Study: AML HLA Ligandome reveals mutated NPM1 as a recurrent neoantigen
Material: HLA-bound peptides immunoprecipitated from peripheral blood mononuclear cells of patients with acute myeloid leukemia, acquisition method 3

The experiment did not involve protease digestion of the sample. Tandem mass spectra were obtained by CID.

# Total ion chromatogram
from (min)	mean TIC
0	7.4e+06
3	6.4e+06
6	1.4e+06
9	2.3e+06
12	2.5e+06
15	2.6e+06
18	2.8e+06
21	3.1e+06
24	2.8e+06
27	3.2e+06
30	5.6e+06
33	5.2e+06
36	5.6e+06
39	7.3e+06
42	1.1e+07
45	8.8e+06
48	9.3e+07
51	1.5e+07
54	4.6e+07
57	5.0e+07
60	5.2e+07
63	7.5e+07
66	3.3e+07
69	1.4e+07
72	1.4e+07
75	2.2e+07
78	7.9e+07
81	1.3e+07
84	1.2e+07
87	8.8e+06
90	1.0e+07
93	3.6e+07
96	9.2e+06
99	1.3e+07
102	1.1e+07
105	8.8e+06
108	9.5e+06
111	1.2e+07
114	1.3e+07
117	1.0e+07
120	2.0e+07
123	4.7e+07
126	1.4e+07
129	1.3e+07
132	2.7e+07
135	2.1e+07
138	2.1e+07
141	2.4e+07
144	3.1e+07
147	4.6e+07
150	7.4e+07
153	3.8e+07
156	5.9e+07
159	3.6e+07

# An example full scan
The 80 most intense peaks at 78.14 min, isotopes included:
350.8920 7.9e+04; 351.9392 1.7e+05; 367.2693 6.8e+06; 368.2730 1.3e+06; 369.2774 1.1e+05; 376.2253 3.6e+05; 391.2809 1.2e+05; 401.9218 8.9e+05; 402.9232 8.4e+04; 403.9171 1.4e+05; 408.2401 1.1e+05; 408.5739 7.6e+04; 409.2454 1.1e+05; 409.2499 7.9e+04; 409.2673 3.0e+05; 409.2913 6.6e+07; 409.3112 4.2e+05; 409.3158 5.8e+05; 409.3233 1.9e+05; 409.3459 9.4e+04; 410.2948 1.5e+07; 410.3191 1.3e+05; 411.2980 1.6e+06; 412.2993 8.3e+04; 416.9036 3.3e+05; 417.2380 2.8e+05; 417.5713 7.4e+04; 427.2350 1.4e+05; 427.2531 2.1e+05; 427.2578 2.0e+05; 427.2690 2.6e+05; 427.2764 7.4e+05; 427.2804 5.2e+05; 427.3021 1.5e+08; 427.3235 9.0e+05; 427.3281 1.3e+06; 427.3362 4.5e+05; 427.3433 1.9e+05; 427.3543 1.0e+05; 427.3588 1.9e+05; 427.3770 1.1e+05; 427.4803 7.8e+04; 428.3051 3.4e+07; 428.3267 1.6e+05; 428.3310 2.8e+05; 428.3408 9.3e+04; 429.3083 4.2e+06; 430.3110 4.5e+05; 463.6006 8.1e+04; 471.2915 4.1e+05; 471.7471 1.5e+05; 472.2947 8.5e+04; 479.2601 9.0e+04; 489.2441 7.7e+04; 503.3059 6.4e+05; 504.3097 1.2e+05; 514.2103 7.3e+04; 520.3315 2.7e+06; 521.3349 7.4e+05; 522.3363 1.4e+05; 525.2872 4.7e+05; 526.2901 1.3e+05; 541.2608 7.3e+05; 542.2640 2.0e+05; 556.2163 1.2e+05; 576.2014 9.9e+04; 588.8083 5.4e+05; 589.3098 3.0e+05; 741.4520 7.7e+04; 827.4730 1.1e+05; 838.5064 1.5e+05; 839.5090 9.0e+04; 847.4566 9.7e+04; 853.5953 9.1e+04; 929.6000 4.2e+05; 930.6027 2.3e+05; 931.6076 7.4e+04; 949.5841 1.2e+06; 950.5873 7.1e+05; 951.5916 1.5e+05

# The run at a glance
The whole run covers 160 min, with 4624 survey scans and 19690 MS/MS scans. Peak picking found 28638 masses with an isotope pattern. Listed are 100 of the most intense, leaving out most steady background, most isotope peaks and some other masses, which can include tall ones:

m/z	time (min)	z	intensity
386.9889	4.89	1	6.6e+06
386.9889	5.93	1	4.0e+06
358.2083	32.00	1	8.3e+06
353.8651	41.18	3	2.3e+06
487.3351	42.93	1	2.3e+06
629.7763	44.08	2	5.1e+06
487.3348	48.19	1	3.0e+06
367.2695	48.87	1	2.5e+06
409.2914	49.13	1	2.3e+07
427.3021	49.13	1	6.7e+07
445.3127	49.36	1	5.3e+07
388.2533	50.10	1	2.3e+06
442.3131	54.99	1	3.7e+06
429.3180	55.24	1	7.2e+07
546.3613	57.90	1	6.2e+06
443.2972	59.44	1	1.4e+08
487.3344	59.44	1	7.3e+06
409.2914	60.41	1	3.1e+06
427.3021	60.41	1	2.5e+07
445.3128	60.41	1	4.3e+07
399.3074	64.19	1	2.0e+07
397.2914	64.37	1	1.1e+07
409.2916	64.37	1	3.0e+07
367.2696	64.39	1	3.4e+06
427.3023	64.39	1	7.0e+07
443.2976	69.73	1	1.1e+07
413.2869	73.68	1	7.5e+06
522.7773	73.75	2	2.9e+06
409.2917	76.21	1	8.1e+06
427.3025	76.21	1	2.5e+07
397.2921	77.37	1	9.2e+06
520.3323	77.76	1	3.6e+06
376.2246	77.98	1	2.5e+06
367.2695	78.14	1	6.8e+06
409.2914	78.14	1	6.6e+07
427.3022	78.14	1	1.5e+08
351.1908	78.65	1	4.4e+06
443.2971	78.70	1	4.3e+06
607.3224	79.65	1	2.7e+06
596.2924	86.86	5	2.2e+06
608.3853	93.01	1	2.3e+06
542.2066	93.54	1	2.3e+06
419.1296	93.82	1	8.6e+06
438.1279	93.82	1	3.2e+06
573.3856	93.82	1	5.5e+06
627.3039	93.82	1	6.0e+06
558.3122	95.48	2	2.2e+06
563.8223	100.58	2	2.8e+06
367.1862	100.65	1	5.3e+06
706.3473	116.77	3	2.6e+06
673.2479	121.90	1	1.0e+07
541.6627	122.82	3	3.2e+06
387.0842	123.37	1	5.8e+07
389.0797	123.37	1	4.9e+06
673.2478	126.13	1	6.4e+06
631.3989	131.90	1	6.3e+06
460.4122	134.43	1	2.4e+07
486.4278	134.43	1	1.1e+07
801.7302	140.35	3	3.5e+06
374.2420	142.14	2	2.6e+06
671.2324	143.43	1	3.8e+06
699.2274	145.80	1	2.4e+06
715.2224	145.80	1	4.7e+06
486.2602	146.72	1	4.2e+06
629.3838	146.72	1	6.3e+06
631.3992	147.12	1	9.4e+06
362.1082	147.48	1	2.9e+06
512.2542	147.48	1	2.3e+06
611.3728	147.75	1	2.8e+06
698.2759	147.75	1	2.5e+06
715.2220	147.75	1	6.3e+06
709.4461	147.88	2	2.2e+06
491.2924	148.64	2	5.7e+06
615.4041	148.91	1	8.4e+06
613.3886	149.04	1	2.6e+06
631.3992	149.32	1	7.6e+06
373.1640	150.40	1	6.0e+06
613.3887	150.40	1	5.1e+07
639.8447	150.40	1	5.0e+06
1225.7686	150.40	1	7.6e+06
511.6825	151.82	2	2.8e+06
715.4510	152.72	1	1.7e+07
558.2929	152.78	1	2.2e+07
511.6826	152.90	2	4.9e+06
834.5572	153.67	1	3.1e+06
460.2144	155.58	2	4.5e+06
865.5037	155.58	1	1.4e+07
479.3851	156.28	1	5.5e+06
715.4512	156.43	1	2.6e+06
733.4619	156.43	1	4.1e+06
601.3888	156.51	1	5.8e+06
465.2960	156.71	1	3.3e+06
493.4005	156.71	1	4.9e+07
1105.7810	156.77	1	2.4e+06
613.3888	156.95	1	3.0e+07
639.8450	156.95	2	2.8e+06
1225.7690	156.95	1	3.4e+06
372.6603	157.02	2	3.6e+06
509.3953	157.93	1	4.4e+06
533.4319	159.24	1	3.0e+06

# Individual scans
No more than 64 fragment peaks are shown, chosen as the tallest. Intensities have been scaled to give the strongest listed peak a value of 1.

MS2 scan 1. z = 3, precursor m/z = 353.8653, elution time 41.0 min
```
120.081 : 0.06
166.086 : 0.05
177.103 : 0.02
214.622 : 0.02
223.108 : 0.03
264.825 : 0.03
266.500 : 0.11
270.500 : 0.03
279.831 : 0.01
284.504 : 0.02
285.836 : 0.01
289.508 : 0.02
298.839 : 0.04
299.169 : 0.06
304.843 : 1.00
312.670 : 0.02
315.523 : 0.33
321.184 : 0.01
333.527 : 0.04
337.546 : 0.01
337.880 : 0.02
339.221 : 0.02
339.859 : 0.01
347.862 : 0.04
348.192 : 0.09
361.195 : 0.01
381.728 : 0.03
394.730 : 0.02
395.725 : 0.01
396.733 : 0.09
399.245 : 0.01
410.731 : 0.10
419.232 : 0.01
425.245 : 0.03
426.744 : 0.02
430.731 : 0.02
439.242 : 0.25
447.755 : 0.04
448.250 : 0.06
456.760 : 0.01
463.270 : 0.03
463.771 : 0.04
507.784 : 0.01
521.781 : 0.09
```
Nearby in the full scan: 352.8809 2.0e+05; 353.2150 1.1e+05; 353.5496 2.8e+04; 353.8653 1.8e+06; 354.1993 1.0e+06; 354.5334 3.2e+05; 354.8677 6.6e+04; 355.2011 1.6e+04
Peptide candidates:
1. DRRGRPVGF (99%)
Source protein: Heterogeneous nuclear ribonucleoprotein K (HNRNPK, P61978)
Explained peaks: Imm-F = 120.081, y1 = 166.086, b3 2+ = 214.622, y2 = 223.108, b5-NH3 2+ = 312.670, y8 3+ = 315.523, b5 2+ = 321.184, parent-H2O 3+ = 347.862, parent-NH3 3+ = 348.192, b6-NH3 2+ = 361.195, y7 2+ = 394.730, b7-NH3 2+ = 410.731, y4 = 419.232, b8-NH3 2+ = 439.242, b8 2+ = 447.755

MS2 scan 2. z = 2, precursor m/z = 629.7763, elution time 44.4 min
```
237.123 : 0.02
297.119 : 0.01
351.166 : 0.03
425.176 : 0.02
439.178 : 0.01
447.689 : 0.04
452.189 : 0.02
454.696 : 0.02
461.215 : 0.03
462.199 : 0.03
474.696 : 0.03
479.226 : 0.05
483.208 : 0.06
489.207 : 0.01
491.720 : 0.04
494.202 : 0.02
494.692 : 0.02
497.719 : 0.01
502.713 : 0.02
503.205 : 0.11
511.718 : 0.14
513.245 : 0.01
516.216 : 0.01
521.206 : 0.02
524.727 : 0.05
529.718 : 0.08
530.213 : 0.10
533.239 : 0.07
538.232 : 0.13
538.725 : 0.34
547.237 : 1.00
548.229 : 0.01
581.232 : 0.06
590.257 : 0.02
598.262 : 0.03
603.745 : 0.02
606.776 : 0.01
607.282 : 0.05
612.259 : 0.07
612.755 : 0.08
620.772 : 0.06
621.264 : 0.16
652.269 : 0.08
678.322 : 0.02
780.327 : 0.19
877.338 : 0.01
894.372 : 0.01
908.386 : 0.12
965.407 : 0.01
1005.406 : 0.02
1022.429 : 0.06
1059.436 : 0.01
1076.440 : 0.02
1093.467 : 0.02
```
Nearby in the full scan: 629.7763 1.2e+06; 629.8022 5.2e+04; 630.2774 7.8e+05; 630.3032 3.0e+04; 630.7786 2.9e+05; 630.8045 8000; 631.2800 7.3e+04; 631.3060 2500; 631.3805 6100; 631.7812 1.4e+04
Peptide candidates:
1. AQHDEAQQNAF (99%)
Source protein: Immunoglobulin G-binding protein A (spa, P38507, Staphylococcus aureus), a common contaminant
Explained peaks: y2 = 237.123, y3 = 351.166, b4 = 452.189, b8 2+ = 454.696, y4-H2O = 461.215, y4-NH3 = 462.199, y4 = 479.226, b9-H2O 2+ = 502.713, b9-NH3 2+ = 503.205, b9 2+ = 511.718, b10-H2O 2+ = 538.232, b10-NH3 2+ = 538.725, b10 2+ = 547.237, b5 = 581.232, y5-NH3 = 590.257, y5 = 607.282, parent-H2O 2+ = 620.772, parent-NH3 2+ = 621.264, b6 = 652.269, y6 = 678.322, b7 = 780.327, b8 = 908.386, b9-NH3 = 1005.406, b9 = 1022.429, b10-NH3 = 1076.440, b10 = 1093.467

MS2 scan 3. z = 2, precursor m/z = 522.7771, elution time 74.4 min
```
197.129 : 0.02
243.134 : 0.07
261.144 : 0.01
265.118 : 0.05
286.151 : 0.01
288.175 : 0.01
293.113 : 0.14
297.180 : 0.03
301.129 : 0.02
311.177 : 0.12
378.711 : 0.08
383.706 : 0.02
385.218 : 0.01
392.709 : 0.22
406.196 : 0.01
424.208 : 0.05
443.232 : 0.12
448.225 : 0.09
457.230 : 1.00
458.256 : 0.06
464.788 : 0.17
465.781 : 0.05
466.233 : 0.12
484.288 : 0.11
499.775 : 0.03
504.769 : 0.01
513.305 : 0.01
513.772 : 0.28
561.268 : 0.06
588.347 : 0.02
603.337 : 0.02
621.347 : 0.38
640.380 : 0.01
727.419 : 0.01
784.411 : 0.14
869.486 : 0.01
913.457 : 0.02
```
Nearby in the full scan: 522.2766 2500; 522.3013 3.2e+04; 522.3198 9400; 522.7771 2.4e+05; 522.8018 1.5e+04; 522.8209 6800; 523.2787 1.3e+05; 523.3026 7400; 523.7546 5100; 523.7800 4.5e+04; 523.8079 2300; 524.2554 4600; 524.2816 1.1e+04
Peptide candidates:
1. ERVVHYEI (99%)
Source protein: NADH dehydrogenase [ubiquinone] 1 beta subcomplex subunit 8, mitochondrial (NDUFB8, O95169)
Explained peaks: y2-H2O = 243.134, y2 = 261.144, int. YE-CO = 265.118, b2 = 286.151, int. YE = 293.113, int. HY = 301.129, b5 2+ = 311.177, b6-H2O 2+ = 383.706, b3 = 385.218, b6 2+ = 392.709, y3-H2O = 406.196, y3 = 424.208, b7-H2O 2+ = 448.225, b7 2+ = 457.230, y7 2+ = 458.256, b4 = 484.288, parent-H2O 2+ = 513.772, y4 = 561.268, b5-H2O = 603.337, b5 = 621.347, b6 = 784.411, b7 = 913.457

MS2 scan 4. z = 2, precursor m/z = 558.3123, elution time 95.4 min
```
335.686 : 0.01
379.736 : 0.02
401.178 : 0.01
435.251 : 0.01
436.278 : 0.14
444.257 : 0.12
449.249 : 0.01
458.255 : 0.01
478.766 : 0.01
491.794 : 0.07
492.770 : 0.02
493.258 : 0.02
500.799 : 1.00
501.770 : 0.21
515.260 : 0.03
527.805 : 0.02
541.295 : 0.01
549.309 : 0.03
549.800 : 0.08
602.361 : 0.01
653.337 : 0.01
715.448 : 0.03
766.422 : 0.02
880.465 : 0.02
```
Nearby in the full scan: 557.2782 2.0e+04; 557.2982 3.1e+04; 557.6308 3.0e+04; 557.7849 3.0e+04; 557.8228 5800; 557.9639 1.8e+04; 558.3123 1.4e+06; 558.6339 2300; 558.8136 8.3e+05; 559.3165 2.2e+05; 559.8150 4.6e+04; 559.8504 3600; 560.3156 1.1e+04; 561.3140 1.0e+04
Peptide candidates:
1. DERLRINSL (99%)
Source protein: Small ribosomal subunit protein uS14m (MRPS14, O60783)
Explained peaks: b5 2+ = 335.686, b3 = 401.178, y7 2+ = 436.278, b7 2+ = 449.249, y8-H2O 2+ = 491.794, b8 2+ = 492.770, y8 2+ = 500.799, parent-H2O 2+ = 549.309, parent-NH3 2+ = 549.800, y5 = 602.361, b5-NH3 = 653.337, y6 = 715.448, b6-NH3 = 766.422, b7-NH3 = 880.465

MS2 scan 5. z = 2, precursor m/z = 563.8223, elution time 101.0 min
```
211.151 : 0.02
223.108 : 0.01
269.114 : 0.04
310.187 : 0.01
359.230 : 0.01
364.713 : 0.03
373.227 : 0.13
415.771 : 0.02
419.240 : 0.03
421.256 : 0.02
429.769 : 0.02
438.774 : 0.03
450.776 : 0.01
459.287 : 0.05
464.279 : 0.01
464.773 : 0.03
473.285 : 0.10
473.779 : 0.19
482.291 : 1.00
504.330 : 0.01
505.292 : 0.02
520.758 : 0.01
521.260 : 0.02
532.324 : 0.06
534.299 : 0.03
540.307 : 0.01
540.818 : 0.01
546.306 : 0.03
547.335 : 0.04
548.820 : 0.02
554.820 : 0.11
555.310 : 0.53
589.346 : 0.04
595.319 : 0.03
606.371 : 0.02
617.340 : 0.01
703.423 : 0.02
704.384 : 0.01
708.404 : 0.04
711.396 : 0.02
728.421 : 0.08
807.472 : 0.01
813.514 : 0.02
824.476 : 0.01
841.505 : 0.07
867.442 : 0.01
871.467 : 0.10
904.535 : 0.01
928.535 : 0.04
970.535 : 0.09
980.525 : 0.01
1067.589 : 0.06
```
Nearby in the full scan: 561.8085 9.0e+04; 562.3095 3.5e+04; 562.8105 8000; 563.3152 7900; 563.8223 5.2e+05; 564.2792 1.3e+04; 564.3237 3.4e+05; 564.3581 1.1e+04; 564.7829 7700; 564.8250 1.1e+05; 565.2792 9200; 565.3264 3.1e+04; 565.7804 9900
Peptide candidates:
1. RVYIGRLSY (99%)
Source protein: Serine/arginine-rich splicing factor 6 (SRSF6, Q13247) (or a close relative)
Explained peaks: y2 = 269.114, b6-NH3 2+ = 364.713, b6 2+ = 373.227, b3 = 419.240, b7-NH3 2+ = 421.256, b7 2+ = 429.769, b8-H2O 2+ = 464.279, b8-NH3 2+ = 464.773, b8 2+ = 473.285, a4 = 504.330, b4 = 532.324, parent-H2O 2+ = 554.820, parent-NH3 2+ = 555.310, b5 = 589.346, y5 = 595.319, y6 = 708.404, b6-NH3 = 728.421, b7-NH3 = 841.505, y7 = 871.467, b8-NH3 = 928.535, y8 = 970.535

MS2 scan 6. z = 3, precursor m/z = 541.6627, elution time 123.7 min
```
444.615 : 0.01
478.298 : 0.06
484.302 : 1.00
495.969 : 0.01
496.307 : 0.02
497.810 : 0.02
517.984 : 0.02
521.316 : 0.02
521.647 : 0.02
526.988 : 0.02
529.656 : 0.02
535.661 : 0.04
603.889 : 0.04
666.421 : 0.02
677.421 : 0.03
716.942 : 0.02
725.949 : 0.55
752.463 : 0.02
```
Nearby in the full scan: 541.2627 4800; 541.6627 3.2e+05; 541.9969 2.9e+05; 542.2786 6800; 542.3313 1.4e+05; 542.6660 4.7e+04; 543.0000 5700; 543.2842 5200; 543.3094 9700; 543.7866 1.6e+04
Peptide candidates:
1. ATPFLVVRHQLLKT (90%)
Source protein: Cytochrome c oxidase subunit 7C, mitochondrial (COX7C, P15954)
Explained peaks: y12 3+ = 484.302, y8 2+ = 497.810, y13 3+ = 517.984, parent-H2O 3+ = 535.661, y10 2+ = 603.889, y11 2+ = 677.421, y12-H2O 2+ = 716.942, y12 2+ = 725.949, b13 2+ = 752.463

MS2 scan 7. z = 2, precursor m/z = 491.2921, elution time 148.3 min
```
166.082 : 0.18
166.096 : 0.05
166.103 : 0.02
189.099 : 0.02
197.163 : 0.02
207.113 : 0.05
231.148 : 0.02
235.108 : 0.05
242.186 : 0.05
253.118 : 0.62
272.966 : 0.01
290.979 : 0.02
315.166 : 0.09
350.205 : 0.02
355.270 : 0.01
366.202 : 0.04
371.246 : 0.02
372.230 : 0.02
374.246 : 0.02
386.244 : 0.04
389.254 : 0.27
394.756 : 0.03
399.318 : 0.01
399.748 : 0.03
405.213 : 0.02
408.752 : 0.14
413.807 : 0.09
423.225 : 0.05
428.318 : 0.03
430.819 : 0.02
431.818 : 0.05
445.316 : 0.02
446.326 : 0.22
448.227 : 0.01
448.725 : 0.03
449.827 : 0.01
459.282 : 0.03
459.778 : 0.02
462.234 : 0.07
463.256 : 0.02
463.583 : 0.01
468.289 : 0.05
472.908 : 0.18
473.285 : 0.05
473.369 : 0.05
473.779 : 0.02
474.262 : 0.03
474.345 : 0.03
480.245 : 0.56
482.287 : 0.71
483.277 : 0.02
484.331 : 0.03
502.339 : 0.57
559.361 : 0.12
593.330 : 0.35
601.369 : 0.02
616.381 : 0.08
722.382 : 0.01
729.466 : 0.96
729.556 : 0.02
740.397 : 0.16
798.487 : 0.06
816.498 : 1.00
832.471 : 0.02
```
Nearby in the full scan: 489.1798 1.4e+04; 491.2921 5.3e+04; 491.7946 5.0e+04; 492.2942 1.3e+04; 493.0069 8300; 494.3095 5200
Peptide candidates:
1. KLFIGGLSF (99%)
Source protein: Heterogeneous nuclear ribonucleoproteins A2/B1 (HNRNPA2B1, P22626) (or a close relative)
Explained peaks: y2-H2O = 235.108, b2 = 242.186, y2 = 253.118, int. GGLS = 315.166, y3 = 366.202, b3-H2O = 371.246, b3-NH3 = 372.230, int. LFI = 374.246, b3 = 389.254, b8-H2O 2+ = 399.748, y4-H2O = 405.213, b8 2+ = 408.752, y4 = 423.225, y5-H2O = 462.234, a4 = 474.345, y5 = 480.245, parent-H2O 2+ = 482.287, b4-H2O = 484.331, b4 = 502.339, b5 = 559.361, y6 = 593.330, b6 = 616.381, y7-H2O = 722.382, b7 = 729.466, y7 = 740.397, b8-H2O = 798.487, b8 = 816.498

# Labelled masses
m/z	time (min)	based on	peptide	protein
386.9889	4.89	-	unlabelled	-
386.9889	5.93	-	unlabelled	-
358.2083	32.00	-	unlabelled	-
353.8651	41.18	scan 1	DRRGRPVGF	HNRNPK
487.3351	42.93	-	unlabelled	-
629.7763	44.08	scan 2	AQHDEAQQNAF	spa of Staphylococcus aureus, a contaminant
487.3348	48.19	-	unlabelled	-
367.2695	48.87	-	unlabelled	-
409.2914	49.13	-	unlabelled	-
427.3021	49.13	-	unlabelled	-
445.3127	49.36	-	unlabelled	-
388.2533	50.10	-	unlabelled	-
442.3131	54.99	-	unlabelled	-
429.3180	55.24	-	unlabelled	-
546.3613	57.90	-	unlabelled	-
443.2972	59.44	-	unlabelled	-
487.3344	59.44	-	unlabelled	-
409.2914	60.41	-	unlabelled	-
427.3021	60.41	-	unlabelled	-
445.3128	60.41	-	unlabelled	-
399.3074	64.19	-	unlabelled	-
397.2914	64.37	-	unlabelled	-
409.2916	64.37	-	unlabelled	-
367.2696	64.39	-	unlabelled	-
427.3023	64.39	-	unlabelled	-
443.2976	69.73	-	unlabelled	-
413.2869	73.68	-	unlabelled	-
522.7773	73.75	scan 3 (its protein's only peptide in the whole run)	ERVVHYEI	NDUFB8 (rests on one peptide)
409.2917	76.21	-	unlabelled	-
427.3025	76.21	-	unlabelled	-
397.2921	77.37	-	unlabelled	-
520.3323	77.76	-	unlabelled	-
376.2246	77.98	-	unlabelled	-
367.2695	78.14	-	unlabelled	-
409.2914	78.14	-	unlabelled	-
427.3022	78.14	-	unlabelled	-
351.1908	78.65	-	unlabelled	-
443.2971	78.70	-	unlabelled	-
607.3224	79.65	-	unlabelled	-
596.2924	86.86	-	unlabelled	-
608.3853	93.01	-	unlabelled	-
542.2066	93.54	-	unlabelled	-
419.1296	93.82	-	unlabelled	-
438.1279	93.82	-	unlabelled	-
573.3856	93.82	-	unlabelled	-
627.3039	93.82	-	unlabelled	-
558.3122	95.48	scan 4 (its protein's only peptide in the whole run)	DERLRINSL	MRPS14 (rests on one peptide)
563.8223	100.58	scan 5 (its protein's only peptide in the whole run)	RVYIGRLSY	SRSF6 (or a close relative) (rests on one peptide)
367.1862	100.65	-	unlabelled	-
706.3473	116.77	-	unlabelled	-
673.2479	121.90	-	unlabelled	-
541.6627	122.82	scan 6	ATPFLVVRHQLLKT	COX7C
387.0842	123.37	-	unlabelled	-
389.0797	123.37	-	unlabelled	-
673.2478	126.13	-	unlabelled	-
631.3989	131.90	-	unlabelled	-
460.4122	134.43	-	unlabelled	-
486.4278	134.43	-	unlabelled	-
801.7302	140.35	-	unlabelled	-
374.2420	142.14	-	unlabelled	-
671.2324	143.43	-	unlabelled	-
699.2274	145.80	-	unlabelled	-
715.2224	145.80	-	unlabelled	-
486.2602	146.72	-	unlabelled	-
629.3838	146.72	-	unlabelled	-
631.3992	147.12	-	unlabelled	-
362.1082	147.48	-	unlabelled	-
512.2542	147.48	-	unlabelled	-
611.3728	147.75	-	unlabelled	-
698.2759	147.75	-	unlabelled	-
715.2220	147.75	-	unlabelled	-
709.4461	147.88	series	likely an ethoxylated polymer, one of a series with steps of C2H4O	-
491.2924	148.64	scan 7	KLFIGGLSF	HNRNPA2B1 (or a close relative)
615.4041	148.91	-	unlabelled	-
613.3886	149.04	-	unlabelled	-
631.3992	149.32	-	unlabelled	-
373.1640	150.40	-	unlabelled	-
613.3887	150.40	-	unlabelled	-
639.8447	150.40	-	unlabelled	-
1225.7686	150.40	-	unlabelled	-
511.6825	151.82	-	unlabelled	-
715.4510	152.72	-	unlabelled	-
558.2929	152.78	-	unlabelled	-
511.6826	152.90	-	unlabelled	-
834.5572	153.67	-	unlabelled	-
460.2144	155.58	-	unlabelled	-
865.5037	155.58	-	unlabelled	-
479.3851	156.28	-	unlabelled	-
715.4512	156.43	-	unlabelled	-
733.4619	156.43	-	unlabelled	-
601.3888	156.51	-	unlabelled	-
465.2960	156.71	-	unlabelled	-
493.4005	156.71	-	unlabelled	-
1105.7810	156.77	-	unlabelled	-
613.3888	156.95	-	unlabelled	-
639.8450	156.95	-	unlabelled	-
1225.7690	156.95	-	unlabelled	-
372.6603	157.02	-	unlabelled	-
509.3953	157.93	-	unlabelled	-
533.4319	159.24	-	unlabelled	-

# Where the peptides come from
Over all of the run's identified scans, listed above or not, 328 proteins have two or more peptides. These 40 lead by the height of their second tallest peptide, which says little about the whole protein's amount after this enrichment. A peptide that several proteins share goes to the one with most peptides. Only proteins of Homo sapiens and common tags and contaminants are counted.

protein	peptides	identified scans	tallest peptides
Cytochrome c oxidase subunit 7C, mitochondrial (COX7C, P15954)	5	26	3.2e+06 1.5e+06 1.4e+06
Heterogeneous nuclear ribonucleoprotein K (HNRNPK, P61978)	4	19	2.3e+06 1.3e+06 2.9e+05
Vimentin (VIM, P08670)	42	135	1.3e+06 1.2e+06 9.6e+05
Immunoglobulin G-binding protein A (spa, P38507, Staphylococcus aureus), a common contaminant	14	47	5.1e+06 5.3e+05 2.4e+05
Heterogeneous nuclear ribonucleoproteins A2/B1 (HNRNPA2B1, P22626)	4	12	5.7e+06 3.1e+05 3.0e+04
General transcription factor II-I (GTF2I, P78347)	2	14	2.6e+06 2.9e+05
Protein fem-1 homolog B (FEM1B, Q9UK73)	2	7	3.4e+05 2.8e+05
Guanine nucleotide-binding protein G(s) subunit alpha isoforms short (GNAS, P63092)	4	11	4.3e+05 2.7e+05 5.2e+04
WD repeat-containing protein 18 (WDR18, Q9BV38)	2	6	3.9e+05 2.7e+05
Endoplasmin (HSP90B1, P14625)	3	18	1.0e+06 2.6e+05 2.4e+05
Protein Atg16l2 (ATG16L2, Q8NAA4)	2	10	3.6e+05 2.3e+05
Glutamine synthetase (GLUL, P15104)	2	9	1.4e+06 2.2e+05
Histone H3.1 (H3C1, P68431) (or a close relative)	4	12	3.9e+05 2.1e+05 5.8e+04
Thioredoxin-interacting protein (TXNIP, Q9H3M7)	4	12	2.5e+05 2.1e+05 5.1e+04
Protein diaphanous homolog 1 (DIAPH1, O60610)	3	10	2.7e+05 2.1e+05 3.7e+04
DNA replication licensing factor MCM5 (MCM5, P33992)	5	16	8.7e+05 1.9e+05 2.1e+04
Catenin beta-1 (CTNNB1, P35222)	4	12	5.5e+05 1.8e+05 4.6e+04
Septin-7 (SEPTIN7, Q16181)	3	9	2.9e+05 1.8e+05 1.7e+05
Carnitine O-palmitoyltransferase 1, liver isoform (CPT1A, P50416)	4	14	1.0e+06 1.7e+05 4.9e+04
Nucleolar protein 9 (NOP9, Q86U38)	2	10	6.5e+05 1.7e+05
Heat shock protein HSP 90-alpha (HSP90AA1, P07900)	5	17	2.2e+05 1.6e+05 1.2e+05
Protein spinster homolog 3 (SPNS3, Q6ZMD2)	2	7	5.2e+05 1.6e+05
Mitochondrial outer membrane protein SLC25A46 (SLC25A46, Q96AG3)	2	7	3.8e+05 1.6e+05
DNA topoisomerase 2-beta (TOP2B, Q02880)	4	8	1.6e+05 1.5e+05 9.8e+04
S-adenosylmethionine synthase isoform type-2 (MAT2A, P31153)	2	9	9.0e+05 1.4e+05
U5 small nuclear ribonucleoprotein 200 kDa helicase (SNRNP200, O75643)	5	20	4.4e+05 1.3e+05 6.3e+04
Transcription elongation factor SPT6 (SUPT6H, Q7KZ85)	4	14	3.2e+05 1.3e+05 2.4e+04
Vacuolar protein sorting-associated protein 16 homolog (VPS16, Q9H269)	3	14	2.8e+05 1.3e+05 1.1e+05
HLA class II histocompatibility antigen gamma chain (CD74, P04233)	3	11	1.6e+05 1.2e+05 4.0e+04
Ras-related C3 botulinum toxin substrate 2 (RAC2, P15153)	2	11	5.2e+05 1.2e+05
Tubulin beta chain (TUBB, P07437) (or a close relative)	4	10	1.7e+05 1.2e+05 3.7e+04
DNA-dependent protein kinase catalytic subunit (PRKDC, P78527)	6	16	1.5e+05 1.1e+05 4.7e+04
Serine/threonine-protein phosphatase 6 regulatory subunit 1 (PPP6R1, Q9UPN7)	3	12	1.2e+05 1.1e+05 5.0e+04
DNA replication licensing factor MCM2 (MCM2, P49736)	3	10	5.7e+05 1.1e+05 6.1e+04
SWI/SNF-related matrix-associated actin-dependent regulator of chromatin subfamily A member 5 (SMARCA5, O60264)	3	9	1.5e+05 1.1e+05 3.5e+04
Nuclear factor of activated T-cells, cytoplasmic 1 (NFATC1, O95644)	2	6	1.5e+05 1.1e+05
Zinc finger MIZ domain-containing protein 1 (ZMIZ1, Q9ULJ6)	2	4	2.5e+05 1.1e+05
Platelet glycoprotein Ib alpha chain (GP1BA, P07359)	2	13	1.4e+05 1.0e+05
V-type proton ATPase subunit H (ATP6V1H, Q9UI12)	3	8	1.5e+05 1.0e+05 5.4e+04
WD40 repeat-containing protein SMU1 (SMU1, Q2TAY7)	3	9	1.3e+05 9.8e+04 2.8e+04